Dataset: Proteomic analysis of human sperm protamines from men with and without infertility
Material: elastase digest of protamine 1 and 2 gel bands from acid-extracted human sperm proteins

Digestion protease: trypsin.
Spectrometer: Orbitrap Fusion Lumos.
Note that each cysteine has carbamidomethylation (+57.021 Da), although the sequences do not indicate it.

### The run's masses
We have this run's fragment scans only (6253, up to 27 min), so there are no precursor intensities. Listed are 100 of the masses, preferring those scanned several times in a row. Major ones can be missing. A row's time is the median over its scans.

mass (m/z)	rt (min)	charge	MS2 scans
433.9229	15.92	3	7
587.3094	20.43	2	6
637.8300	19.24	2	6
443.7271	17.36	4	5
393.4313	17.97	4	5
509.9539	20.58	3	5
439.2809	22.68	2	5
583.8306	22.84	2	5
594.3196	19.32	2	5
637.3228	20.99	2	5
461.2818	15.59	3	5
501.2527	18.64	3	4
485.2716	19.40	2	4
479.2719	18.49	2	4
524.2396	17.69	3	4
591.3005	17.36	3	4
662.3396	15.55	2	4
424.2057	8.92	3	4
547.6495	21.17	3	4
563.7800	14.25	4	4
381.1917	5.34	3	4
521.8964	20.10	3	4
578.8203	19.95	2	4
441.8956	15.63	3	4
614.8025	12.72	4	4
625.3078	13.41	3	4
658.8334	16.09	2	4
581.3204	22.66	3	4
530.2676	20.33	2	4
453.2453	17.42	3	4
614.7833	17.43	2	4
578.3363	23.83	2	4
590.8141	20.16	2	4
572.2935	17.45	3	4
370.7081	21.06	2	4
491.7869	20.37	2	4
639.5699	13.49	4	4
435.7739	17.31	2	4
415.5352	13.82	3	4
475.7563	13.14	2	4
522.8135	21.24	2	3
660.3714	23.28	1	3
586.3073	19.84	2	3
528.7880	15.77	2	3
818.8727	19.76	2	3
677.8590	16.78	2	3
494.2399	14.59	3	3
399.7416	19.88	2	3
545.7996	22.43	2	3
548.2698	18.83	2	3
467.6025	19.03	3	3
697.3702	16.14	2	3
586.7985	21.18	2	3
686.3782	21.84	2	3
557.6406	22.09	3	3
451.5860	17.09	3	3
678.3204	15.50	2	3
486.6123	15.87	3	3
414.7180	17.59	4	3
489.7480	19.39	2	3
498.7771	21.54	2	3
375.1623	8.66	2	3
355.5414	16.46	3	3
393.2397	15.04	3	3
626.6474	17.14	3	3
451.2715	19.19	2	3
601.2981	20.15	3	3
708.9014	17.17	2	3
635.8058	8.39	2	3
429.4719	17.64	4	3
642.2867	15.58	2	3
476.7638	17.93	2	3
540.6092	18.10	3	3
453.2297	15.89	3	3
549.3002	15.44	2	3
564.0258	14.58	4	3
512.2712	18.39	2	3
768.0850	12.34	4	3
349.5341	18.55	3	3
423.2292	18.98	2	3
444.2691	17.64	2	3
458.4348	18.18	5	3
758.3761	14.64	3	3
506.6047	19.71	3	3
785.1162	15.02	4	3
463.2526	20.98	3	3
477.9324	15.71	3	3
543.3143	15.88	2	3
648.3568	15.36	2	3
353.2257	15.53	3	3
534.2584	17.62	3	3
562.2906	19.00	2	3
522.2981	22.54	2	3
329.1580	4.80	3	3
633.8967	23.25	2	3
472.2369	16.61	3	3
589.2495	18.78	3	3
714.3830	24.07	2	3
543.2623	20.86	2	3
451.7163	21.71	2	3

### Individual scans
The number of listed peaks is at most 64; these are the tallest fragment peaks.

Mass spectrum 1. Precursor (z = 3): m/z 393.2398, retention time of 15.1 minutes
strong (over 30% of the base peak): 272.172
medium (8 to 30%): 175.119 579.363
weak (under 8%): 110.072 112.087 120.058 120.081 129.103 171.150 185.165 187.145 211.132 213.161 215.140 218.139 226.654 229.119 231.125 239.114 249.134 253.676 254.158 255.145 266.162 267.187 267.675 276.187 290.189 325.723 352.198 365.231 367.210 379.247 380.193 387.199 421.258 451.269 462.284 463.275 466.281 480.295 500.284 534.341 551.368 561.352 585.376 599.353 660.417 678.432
Ions assigned: 110.072 H immonium; 112.087 R-NH3 immonium; 175.119 y1; 185.165 int. LV-CO; 187.145 int. TL-CO; 213.161 int. LV; 215.140 int. TL; 229.119 int. LD; 239.114 int. HT; 249.134 b2-NH3; 255.145 y2-NH3; 266.162 b2; 272.172 y2; 352.198 int. HTL; 367.210 b3; 387.199 y3; 451.269 int. HTLV; 462.284 b4-H2O; 480.295 b4; 500.284 y4; 551.368 a5; 561.352 b5-H2O; 579.363 b5; 599.353 y5; 660.417 b6-H2O; 678.432 b6
Match: KHTLVVLDPR
Est. probability: 99%
Source protein: Protein-glutamine gamma-glutamyltransferase 4 (TGM4, P49221)

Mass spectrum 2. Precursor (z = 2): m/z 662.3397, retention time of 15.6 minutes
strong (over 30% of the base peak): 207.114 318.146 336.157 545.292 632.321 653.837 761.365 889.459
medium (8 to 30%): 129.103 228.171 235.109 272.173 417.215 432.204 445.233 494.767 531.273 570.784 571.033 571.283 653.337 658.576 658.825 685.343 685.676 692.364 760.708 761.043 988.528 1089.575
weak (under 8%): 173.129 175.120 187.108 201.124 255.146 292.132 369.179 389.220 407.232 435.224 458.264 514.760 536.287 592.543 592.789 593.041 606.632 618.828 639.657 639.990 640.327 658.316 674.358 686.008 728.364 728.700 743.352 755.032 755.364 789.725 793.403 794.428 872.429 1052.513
Ions assigned: 173.129 int. TV-CO; 175.120 y1; 201.124 int. TV; 207.114 a2; 228.171 int. VK; 235.109 b2; 255.146 y2-NH3; 272.173 y2; 318.146 b3-H2O; 336.157 b3; 407.232 a4; 417.215 b4-H2O; 432.204 y3; 435.224 b4; 445.233 y7++; 458.264 int. TVKE; 494.767 y8++; 531.273 y4; 536.287 y9-H2O++; 545.292 y9++; 618.828 y10++; 632.321 y5; 653.337 p-H2O++; 653.837 p-H2O++ M+1; 674.358 b6-H2O; 692.364 b6; 743.352 y6-H2O; 761.365 y6; 872.429 y7-NH3; 889.459 y7; 988.528 y8; 1052.513 b9; 1089.575 y9
Match: SFTVKETVCPR
Est. probability: 99%
Source protein: Cathelicidin antimicrobial peptide (CAMP, P49913)

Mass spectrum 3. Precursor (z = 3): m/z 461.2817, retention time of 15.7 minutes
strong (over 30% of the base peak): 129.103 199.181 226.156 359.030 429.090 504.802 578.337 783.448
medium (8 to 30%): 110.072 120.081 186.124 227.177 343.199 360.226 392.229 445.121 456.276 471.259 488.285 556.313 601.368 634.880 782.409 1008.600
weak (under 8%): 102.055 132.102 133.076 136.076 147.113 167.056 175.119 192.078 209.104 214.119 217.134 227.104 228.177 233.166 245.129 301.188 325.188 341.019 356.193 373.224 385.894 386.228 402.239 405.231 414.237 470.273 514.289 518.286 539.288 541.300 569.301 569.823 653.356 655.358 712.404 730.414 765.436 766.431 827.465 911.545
Ions assigned: 120.081 F immonium; 129.103 y1-H2O; 147.113 y1; 199.181 a2; 227.177 b2; 373.224 int. FPK; 385.894 y10+++; 386.228 y10+++ M+1; 392.229 y7++; 402.239 y4; 456.276 y8++; 504.802 y9++; 569.823 y10-NH3++; 578.337 y10++; 634.880 y11++; 765.436 y7-H2O; 766.431 y7-NH3; 783.448 y7; 911.545 y8; 1008.600 y9
Match: LLFPKPQRPGTK
Est. probability: 99%
Source protein: Cylicin-2 (CYLC2, Q14093)

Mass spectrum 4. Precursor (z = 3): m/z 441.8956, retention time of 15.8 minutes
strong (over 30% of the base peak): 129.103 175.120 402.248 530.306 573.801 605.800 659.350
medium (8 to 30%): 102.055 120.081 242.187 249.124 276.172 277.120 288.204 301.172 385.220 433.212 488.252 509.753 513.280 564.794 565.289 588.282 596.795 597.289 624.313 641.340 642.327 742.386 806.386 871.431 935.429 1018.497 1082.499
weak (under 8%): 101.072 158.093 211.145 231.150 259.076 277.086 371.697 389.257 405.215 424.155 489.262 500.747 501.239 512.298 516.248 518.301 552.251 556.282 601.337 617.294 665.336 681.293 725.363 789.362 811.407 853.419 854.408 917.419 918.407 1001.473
Ions assigned: 101.072 Q immonium; 102.055 E immonium; 120.081 F immonium; 158.093 y1-NH3; 175.120 y1; 242.187 b2; 249.124 int. FE-CO; 259.076 int. EM[Oxidation]-H2O; 276.172 int. KF; 277.086 int. EM[Oxidation]; 277.120 int. FE; 288.204 y2; 385.220 y3-NH3; 389.257 b3; 402.248 y3; 405.215 int. KFE; 424.155 int. FEM[Oxidation]; 512.298 y4-H2O; 513.280 y4-NH3; 518.301 b4; 530.306 y4; 552.251 int. KFEM[Oxidation]; 573.801 y9-CH4SO++; 596.795 y9-H2O++; 597.289 y9-NH3++; 601.337 b5-CH4SO; 605.800 y9++; 641.340 y5-H2O; 642.327 y5-NH3; 659.350 y5; 665.336 b5; 742.386 y6-CH4SO; 789.362 y6-NH3; 806.386 y6; 871.431 y7-CH4SO; 917.419 y7-H2O; 918.407 y7-NH3; 935.429 y7; 1018.497 y8-CH4SO; 1082.499 y8
Match: IKFEM[Oxidation]EQNLR
Est. probability: 99%
Source protein: Keratin, type I cytoskeletal 9 (KRT9, P35527) (or a close relative), a common contaminant

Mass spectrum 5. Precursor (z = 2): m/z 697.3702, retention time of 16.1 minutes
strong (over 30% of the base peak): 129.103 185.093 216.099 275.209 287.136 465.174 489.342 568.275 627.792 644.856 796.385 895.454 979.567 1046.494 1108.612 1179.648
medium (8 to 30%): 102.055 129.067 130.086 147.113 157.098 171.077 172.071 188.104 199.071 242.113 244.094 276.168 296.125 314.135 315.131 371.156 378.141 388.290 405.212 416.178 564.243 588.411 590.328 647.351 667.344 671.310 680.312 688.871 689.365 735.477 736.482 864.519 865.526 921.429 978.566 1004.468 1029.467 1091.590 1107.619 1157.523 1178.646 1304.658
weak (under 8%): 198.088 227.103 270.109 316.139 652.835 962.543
Ions assigned: 102.055 E immonium; 129.103 y1-H2O; 130.086 y1-NH3; 147.113 y1; 188.104 a2; 198.088 b2-H2O; 199.071 b2-NH3; 216.099 b2; 270.109 b3-NH3; 275.209 y2; 287.136 b3; 315.131 int. NAE; 388.290 y3; 416.178 b4; 489.342 y4; 588.411 y5; 735.477 y6; 864.519 y7; 978.566 y8; 1178.646 y10
Match: TNAENEFVTIKK
Est. probability: 99%
Source protein: Keratin, type II cytoskeletal 1 (KRT1, P04264) (or a close relative), a common contaminant

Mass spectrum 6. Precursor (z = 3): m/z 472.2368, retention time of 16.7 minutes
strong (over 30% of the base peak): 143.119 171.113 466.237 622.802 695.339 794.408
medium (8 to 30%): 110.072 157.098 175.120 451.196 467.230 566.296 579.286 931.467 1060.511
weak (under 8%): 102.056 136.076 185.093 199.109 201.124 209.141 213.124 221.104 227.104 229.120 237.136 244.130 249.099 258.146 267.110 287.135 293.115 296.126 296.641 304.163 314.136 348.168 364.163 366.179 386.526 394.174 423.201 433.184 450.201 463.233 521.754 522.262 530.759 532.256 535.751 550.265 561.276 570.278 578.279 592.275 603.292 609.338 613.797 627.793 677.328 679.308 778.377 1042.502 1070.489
Ions assigned: 102.056 E immonium; 110.072 H immonium; 136.076 Y immonium; 143.119 a2; 157.098 int. SP-CO; 171.113 b2; 175.120 y1; 185.093 int. SP; 199.109 int. PE-CO; 201.124 int. LS; 209.141 int. HV-CO; 227.104 int. PE; 229.120 int. VE; 237.136 int. HV; 249.099 int. EH-H2O; 258.146 b3; 267.110 int. EH; 287.135 y2-NH3; 293.115 int. YE; 296.126 int. SPE-H2O; 304.163 y2; 314.136 int. SPE; 348.168 int. EHV-H2O; 364.163 int. PEH; 366.179 int. EHV; 386.526 y9+++; 450.201 y3-NH3; 451.196 int. SPEH; 463.233 int. PEHV; 466.237 y7++; 467.230 y3; 521.754 y8-H2O++; 530.759 y8++; 566.296 y4; 570.278 y9-H2O++; 579.286 y9++; 592.275 int. PEHVE; 603.292 b6-H2O; 613.797 y10-H2O++; 622.802 y10++; 677.328 y5-H2O; 695.339 y5; 794.408 y6; 931.467 y7; 1042.502 y8-H2O; 1060.511 y8
Match: GLSPEHVEVYER
Est. probability: 99%
Source protein: Protamine-2 (PRM2, P04554)

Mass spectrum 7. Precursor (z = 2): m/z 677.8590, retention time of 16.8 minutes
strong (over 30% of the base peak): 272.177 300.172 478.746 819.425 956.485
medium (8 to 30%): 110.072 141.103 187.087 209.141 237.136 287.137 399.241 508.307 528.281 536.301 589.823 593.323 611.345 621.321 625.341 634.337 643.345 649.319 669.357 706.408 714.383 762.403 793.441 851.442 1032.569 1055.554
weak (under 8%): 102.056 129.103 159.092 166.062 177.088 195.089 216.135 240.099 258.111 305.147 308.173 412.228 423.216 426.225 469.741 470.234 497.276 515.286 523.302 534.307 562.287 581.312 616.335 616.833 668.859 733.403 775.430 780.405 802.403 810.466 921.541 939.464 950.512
Ions assigned: 102.056 E immonium; 110.072 H immonium; 159.092 W immonium; 177.088 y2; 195.089 int. HG; 209.141 int. VH-CO; 216.135 int. SK; 237.136 int. VH; 240.099 int. EQ-H2O; 258.111 int. EQ; 272.177 a2; 287.137 y3-H2O; 300.172 b2; 305.147 y3; 308.173 int. HGL; 399.241 b3; 423.216 int. WVH; 469.741 y9-H2O++; 470.234 y9-NH3++; 478.746 y9++; 508.307 a4; 528.281 y10++; 536.301 b4; 562.287 y5; 581.312 b10-NH3++; 589.823 b10++; 593.323 b5; 616.335 b11-H2O++; 616.833 b11-NH3++; 621.321 y11++; 625.341 b11++; 649.319 y6; 668.859 p-H2O++; 706.408 b6; 762.403 y7; 775.430 b7-H2O; 793.441 b7; 802.403 y8-NH3; 819.425 y8; 921.541 b8; 939.464 y9-NH3; 956.485 y9; 1032.569 b9-H2O; 1055.554 y10
Match: LWVHGLSKEQAS
Est. probability: 99%
Source protein: Semenogelin-2 (SEMG2, Q02383)

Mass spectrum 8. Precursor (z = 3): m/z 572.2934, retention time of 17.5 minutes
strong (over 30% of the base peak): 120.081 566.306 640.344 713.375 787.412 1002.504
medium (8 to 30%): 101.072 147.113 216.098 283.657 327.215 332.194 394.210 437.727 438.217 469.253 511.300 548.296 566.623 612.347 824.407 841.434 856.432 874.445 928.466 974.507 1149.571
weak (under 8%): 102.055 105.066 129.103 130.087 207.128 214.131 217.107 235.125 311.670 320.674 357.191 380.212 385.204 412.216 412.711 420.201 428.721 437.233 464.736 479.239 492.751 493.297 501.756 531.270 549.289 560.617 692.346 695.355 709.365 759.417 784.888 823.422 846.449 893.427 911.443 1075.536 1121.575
Ions assigned: 101.072 Q immonium; 102.055 E immonium; 120.081 F immonium; 129.103 y1-H2O; 130.087 y1-NH3; 147.113 y1; 214.131 b2; 216.098 int. SQ; 283.657 y5++; 311.670 b6-H2O++; 320.674 b6++; 327.215 b3; 332.194 y3; 357.191 y6++; 385.204 b7-H2O++; 394.210 b7++; 412.711 y7-NH3++; 420.201 int. PHGQ; 428.721 b8-H2O++; 437.727 b8++; 464.736 y8++; 469.253 y4; 492.751 b9-H2O++; 501.756 b9++; 511.300 b5; 566.306 y5; 566.623 p-NH3+++; 612.347 a6; 640.344 b6; 692.346 b12++; 713.375 y6; 759.417 a7; 784.888 b14++; 787.412 b7; 824.407 y7-NH3; 841.434 y7; 846.449 a8; 856.432 b8-H2O; 874.445 b8; 911.443 y8-NH3; 928.466 y8; 974.507 a9; 1002.504 b9; 1075.536 y9; 1121.575 a10; 1149.571 b10
Match: GRLPSEFSQFPHGQK
Est. probability: 99%
Source protein: Semenogelin-1 (SEMG1, P04279)

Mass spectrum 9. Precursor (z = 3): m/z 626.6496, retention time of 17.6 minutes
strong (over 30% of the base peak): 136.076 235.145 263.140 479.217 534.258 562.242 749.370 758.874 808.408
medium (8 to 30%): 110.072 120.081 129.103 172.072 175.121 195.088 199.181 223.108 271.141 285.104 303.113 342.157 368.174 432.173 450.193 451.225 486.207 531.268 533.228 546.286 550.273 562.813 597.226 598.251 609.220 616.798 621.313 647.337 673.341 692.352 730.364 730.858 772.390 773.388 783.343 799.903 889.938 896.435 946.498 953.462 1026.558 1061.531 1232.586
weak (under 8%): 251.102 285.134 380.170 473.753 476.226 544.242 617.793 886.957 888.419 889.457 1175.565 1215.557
Ions assigned: 136.076 Y immonium; 172.072 int. GN; 175.121 y1; 235.145 a2; 263.140 b2; 271.141 int. VGN; 473.753 y8++; 531.268 y9++; 546.286 y4; 616.798 y11++; 647.337 y5; 673.341 y12++; 730.364 y13++; 758.874 y14++; 799.903 y15-NH3++; 808.408 y15++; 889.938 y16++; 946.498 y8; 1061.531 y9; 1175.565 y10; 1215.557 y11-NH3; 1232.586 y11
Match: VYVGNLGNN[Deamidated]GNKTELER
Est. probability: 99%
Source protein: Serine/arginine-rich splicing factor 3 (SRSF3, P84103)

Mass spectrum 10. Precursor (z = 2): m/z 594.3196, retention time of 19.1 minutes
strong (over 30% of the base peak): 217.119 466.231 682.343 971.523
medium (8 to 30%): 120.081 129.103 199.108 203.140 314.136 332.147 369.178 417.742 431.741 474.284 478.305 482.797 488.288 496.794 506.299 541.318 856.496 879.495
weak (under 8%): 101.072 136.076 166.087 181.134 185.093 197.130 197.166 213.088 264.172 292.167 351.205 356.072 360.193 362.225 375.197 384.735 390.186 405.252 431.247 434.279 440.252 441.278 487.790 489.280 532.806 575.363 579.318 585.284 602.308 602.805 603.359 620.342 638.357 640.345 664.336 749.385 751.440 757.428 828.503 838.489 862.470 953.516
Ions assigned: 136.076 Y immonium; 185.093 int. DP-CO; 199.108 y2-H2O; 213.088 int. DP; 217.119 y2; 264.172 a2; 292.167 b2; 314.136 y3-H2O; 332.147 y3; 351.205 int. PPGV; 369.178 int. PGVD; 466.231 int. PPGVD; 478.305 a4; 488.288 b4-H2O; 506.299 b4; 585.284 y6; 664.336 y7-H2O; 682.343 y7; 757.428 b7; 828.503 a8; 838.489 b8-H2O; 856.496 b8; 953.516 b9-H2O; 971.523 b9
Match: KYTLPPGVDPT
Est. probability: 99%
Source protein: Heat shock protein beta-1 (HSPB1, P04792)

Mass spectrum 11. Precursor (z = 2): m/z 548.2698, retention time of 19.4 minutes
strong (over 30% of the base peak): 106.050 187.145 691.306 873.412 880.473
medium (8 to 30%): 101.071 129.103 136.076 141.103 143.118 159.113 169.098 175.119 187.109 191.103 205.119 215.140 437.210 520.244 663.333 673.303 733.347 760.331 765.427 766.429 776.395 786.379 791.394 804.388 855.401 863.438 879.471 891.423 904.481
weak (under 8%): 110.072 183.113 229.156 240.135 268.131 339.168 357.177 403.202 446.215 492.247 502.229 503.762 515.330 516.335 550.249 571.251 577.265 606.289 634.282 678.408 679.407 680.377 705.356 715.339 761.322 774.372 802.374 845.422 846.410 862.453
Ions assigned: 106.050 y1; 136.076 Y immonium; 141.103 a2; 169.098 b2; 187.109 y2-H2O; 205.119 y2; 339.168 b4-H2O; 357.177 b4; 492.247 a5; 502.229 b5-H2O; 520.244 b5; 577.265 b6; 606.289 a7; 634.282 b7; 673.303 b8-H2O; 691.306 b8; 776.395 a9; 786.379 b9-H2O; 804.388 b9; 873.412 b10-H2O; 891.423 b10
Match: APSTYGGGLSVS
Est. probability: 99%
Source protein: Keratin, type I cytoskeletal 14 (KRT14, P02533) (or a close relative), a common contaminant

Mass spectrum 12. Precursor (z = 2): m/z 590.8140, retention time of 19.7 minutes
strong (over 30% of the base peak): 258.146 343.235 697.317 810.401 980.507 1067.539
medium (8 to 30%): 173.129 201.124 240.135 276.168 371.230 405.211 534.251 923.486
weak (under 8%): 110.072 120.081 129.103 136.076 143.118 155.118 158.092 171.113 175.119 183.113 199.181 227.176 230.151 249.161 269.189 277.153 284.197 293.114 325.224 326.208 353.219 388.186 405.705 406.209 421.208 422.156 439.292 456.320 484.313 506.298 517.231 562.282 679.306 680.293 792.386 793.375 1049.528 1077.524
Ions assigned: 136.076 Y immonium; 143.118 int. GL-CO; 158.092 y1-NH3; 171.113 int. GL; 173.129 a2; 175.119 y1; 183.113 b2-H2O; 199.181 int. LI-CO; 201.124 b2; 227.176 int. LI; 230.151 a3; 240.135 b3-H2O; 249.161 int. IY-CO; 258.146 b3; 276.168 y2; 277.153 int. IY; 284.197 int. GLI; 293.114 int. YE; 343.235 a4; 353.219 b4-H2O; 371.230 b4; 388.186 y3-NH3; 405.211 y3; 405.705 y6++; 422.156 int. YEE; 456.320 a5; 484.313 b5; 517.231 y4-NH3; 534.251 y4; 679.306 y5-H2O; 680.293 y5-NH3; 697.317 y5; 792.386 y6-H2O; 793.375 y6-NH3; 810.401 y6; 923.486 y7; 980.507 y8; 1049.528 y9-H2O; 1067.539 y9
Match: ISGLIYEETR
Est. probability: 99%
Source protein: Histone H4 (H4C1, P62805)

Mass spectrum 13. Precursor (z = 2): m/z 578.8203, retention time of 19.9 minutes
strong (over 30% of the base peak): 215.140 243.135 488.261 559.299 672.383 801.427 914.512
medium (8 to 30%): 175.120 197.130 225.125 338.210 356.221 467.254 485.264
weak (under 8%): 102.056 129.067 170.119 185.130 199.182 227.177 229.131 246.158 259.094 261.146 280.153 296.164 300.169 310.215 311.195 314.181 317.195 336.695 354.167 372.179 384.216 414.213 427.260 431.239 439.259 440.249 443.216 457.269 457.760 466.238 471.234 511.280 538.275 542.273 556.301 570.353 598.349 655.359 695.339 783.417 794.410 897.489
Ions assigned: 102.056 a1; 129.067 int. AG; 175.120 y1; 185.130 int. LA; 199.182 int. IL-CO; 215.140 a2; 225.125 b2-H2O; 227.177 int. IL; 229.131 y2-NH3; 243.135 b2; 246.158 y2; 280.153 y6++; 300.169 y3-NH3; 317.195 y3; 336.695 y7++; 338.210 b3-H2O; 356.221 b3; 414.213 y4-NH3; 427.260 int. LELA; 431.239 y4; 457.269 a4; 457.760 y9++; 467.254 b4-H2O; 471.234 y5-NH3; 485.264 b4; 488.261 y5; 542.273 y6-NH3; 559.299 y6; 570.353 a5; 598.349 b5; 655.359 y7-NH3; 672.383 y7; 783.417 y8-H2O; 801.427 y8; 897.489 y9-NH3; 914.512 y9
Match: EILELAGNAAR
Est. probability: 99%
Source protein: Histone H2AX (H2AX, P16104) (or a close relative)

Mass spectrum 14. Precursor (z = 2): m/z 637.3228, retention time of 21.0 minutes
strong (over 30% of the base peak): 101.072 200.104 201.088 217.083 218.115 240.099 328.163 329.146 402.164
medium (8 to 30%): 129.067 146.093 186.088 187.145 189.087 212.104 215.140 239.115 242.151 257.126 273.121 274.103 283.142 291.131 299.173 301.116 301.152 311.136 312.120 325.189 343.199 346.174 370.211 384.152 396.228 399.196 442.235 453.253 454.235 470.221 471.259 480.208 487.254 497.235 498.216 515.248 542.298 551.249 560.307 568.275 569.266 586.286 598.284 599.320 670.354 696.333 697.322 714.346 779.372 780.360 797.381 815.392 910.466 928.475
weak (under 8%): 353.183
Ions assigned: 101.072 Q immonium; 200.104 y2-H2O; 201.088 y2-NH3; 218.115 y2; 240.099 b2-H2O; 325.189 int. TLQ-H2O; 328.163 y3-H2O; 329.146 y3-NH3; 343.199 int. TLQ; 346.174 y3; 370.211 int. QQL; 442.235 y4-NH3; 471.259 int. TLQQ; 542.298 y5-H2O; 560.307 y5; 696.333 b6-H2O; 697.322 b6-NH3; 714.346 b6; 797.381 b7-H2O; 815.392 b7; 910.466 b8-H2O; 928.475 b8
Match: EQQLQSTLQQA
Est. probability: 65%
Other contenders: EQQLSQTLQQA (20%)
Source protein: Microtubule-actin cross-linking factor 1, isoforms 1/2/3/4/5 (MACF1, Q9UPN3), if the peptide is right

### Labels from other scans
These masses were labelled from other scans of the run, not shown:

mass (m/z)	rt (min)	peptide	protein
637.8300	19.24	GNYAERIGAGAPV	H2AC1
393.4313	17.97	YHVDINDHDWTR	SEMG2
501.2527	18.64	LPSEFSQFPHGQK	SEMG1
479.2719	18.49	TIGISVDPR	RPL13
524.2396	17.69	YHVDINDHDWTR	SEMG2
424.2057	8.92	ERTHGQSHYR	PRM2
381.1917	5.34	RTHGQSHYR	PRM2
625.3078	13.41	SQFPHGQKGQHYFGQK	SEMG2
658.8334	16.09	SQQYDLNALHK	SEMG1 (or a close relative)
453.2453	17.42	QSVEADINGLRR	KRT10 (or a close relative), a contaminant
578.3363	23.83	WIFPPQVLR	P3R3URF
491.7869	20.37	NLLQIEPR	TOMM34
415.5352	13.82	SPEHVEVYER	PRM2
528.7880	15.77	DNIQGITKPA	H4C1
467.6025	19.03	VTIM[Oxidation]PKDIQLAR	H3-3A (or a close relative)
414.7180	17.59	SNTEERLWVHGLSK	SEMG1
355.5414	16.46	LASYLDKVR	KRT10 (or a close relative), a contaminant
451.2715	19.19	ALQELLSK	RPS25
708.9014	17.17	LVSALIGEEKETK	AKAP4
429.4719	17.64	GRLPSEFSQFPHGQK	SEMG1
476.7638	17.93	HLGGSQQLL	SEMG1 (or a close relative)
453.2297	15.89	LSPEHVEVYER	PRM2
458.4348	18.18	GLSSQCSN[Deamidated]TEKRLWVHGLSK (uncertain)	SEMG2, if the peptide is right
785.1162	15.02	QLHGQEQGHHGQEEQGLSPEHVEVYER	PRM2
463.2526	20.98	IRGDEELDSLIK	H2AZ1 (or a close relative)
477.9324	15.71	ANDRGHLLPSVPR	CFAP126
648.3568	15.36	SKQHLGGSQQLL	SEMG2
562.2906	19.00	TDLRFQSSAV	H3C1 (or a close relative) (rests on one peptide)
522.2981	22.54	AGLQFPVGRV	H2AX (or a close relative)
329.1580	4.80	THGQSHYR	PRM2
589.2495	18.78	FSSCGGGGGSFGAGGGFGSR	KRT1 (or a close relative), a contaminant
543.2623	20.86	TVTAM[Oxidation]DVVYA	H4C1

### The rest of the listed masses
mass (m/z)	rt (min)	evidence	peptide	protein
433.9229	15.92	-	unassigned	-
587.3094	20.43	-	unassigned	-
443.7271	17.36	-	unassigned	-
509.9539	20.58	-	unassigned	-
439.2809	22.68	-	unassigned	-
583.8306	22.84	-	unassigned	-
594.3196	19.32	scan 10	KYTLPPGVDPT	HSPB1
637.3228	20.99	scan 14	EQQLQSTLQQA (uncertain)	MACF1, if the peptide is right
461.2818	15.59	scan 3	LLFPKPQRPGTK	CYLC2
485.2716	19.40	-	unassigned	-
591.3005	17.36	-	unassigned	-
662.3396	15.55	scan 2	SFTVKETVCPR	CAMP
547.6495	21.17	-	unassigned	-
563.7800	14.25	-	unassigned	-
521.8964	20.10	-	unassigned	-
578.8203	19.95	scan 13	EILELAGNAAR	H2AX (or a close relative)
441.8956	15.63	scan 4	IKFEM[Oxidation]EQNLR	KRT9 (or a close relative), a contaminant
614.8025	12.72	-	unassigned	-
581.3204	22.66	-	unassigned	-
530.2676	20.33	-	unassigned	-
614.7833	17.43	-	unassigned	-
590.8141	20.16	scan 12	ISGLIYEETR	H4C1
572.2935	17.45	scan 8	GRLPSEFSQFPHGQK	SEMG1
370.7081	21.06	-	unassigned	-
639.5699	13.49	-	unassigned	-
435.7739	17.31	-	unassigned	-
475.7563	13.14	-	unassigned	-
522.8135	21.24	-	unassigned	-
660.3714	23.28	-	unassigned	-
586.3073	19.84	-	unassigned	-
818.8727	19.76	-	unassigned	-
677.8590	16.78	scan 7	LWVHGLSKEQAS	SEMG2
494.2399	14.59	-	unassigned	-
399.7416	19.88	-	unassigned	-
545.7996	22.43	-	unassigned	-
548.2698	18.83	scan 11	APSTYGGGLSVS	KRT14 (or a close relative), a contaminant
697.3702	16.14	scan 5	TNAENEFVTIKK	KRT1 (or a close relative), a contaminant
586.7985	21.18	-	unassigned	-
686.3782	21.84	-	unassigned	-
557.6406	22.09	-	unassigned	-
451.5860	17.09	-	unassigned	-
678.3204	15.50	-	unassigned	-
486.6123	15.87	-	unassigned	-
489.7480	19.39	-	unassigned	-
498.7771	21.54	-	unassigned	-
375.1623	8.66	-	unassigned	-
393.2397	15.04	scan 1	KHTLVVLDPR	TGM4
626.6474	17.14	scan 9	VYVGNLGNN[Deamidated]GNKTELER	SRSF3
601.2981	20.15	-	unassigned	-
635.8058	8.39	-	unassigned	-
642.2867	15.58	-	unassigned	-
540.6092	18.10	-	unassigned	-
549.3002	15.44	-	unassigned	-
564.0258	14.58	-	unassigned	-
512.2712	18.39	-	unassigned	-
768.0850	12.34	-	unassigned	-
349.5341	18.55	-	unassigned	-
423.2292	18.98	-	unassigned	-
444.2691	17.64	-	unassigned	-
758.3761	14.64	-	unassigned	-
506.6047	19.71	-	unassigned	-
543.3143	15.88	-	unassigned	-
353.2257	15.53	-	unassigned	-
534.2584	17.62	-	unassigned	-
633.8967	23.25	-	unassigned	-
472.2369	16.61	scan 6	GLSPEHVEVYER	PRM2
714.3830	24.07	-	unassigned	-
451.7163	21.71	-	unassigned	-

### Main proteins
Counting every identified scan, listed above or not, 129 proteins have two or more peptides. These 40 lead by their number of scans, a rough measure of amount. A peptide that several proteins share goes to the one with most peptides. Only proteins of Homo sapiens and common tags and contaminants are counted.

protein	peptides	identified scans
Semenogelin-1 (SEMG1, P04279)	87	197
Semenogelin-2 (SEMG2, Q02383)	63	161
Protamine-2 (PRM2, P04554)	34	122
Keratin, type II cytoskeletal 1 (KRT1, P04264), a common contaminant	56	99
Histone H2A type 1-A (H2AC1, Q96QV6)	41	78
Keratin, type I cytoskeletal 9 (KRT9, P35527), a common contaminant	40	65
Keratin, type I cytoskeletal 10 (KRT10, P13645), a common contaminant	35	57
Histone H2B type 1-A (H2BC1, Q96A08)	21	37
Histone H4 (H4C1, P62805)	16	29
Histone H2A.Z (H2AZ1, P0C0S5) (or a close relative)	12	29
Alpha-S1-casein (CSN1S1, P02662, Bos taurus), a common contaminant	15	27
Cathelicidin antimicrobial peptide (CAMP, P49913)	10	26
Beta-lactoglobulin (LGB, P02754, Bos taurus), a common contaminant	14	22
Trypsin (P00761, Sus scrofa), a common contaminant	15	21
Prostatic acid phosphatase (ACP3, P15309)	12	21
Y-box-binding protein 2 (YBX2, Q9Y2T7)	8	21
Histone H1t (H1-6, P22492)	12	20
Keratin, type II cytoskeletal 2 epidermal (KRT2, P35908), a common contaminant	15	19
Alpha-S2-casein (CSN1S2, P02663, Bos taurus), a common contaminant	14	19
Keratin, type II cytoskeletal 6A (KRT6A, P02538) (or a close relative), a common contaminant	12	19
A-kinase anchor protein 4 (AKAP4, Q5JQC9)	12	18
Chymotrypsin-like elastase family member 1 (CELA1, Q9UNI1)	14	17
Peptidyl-prolyl cis-trans isomerase A (PPIA, P62937)	8	17
Dermcidin (DCD, P81605), a common contaminant	10	15
Histone H2AX (H2AX, P16104) (or a close relative)	10	14
Adenosine 5'-monophosphoramidase HINT1 (HINT1, P49773)	8	14
Histone H3.3 (H3-3A, P84243) (or a close relative)	7	14
Heat shock protein beta-1 (HSPB1, P04792)	7	14
Ferritin, mitochondrial (FTMT, Q8N4E7)	9	13
Ferritin heavy chain (FTH1, P02794)	6	13
Keratin, type I cytoskeletal 14 (KRT14, P02533), a common contaminant	9	12
A-kinase anchor protein 3 (AKAP3, O75969)	8	12
Cylicin-2 (CYLC2, Q14093)	6	12
Large ribosomal subunit protein uL15 (RPL27A, P46776)	6	12
Protein S100-A9 (S100A9, P06702)	6	11
Keratin, type II cytoskeletal 5 (KRT5, P13647), a common contaminant	9	10
Protein chibby homolog 2 (CBY2, Q8NA61)	7	10
Isoform 3 of Calcium-binding tyrosine phosphorylation-regulated protein (CABYR, O75952-3)	7	10
Cytochrome c (CYCS, P99999)	5	10
Cytochrome b-c1 complex subunit 7 (UQCRB, P14927)	4	10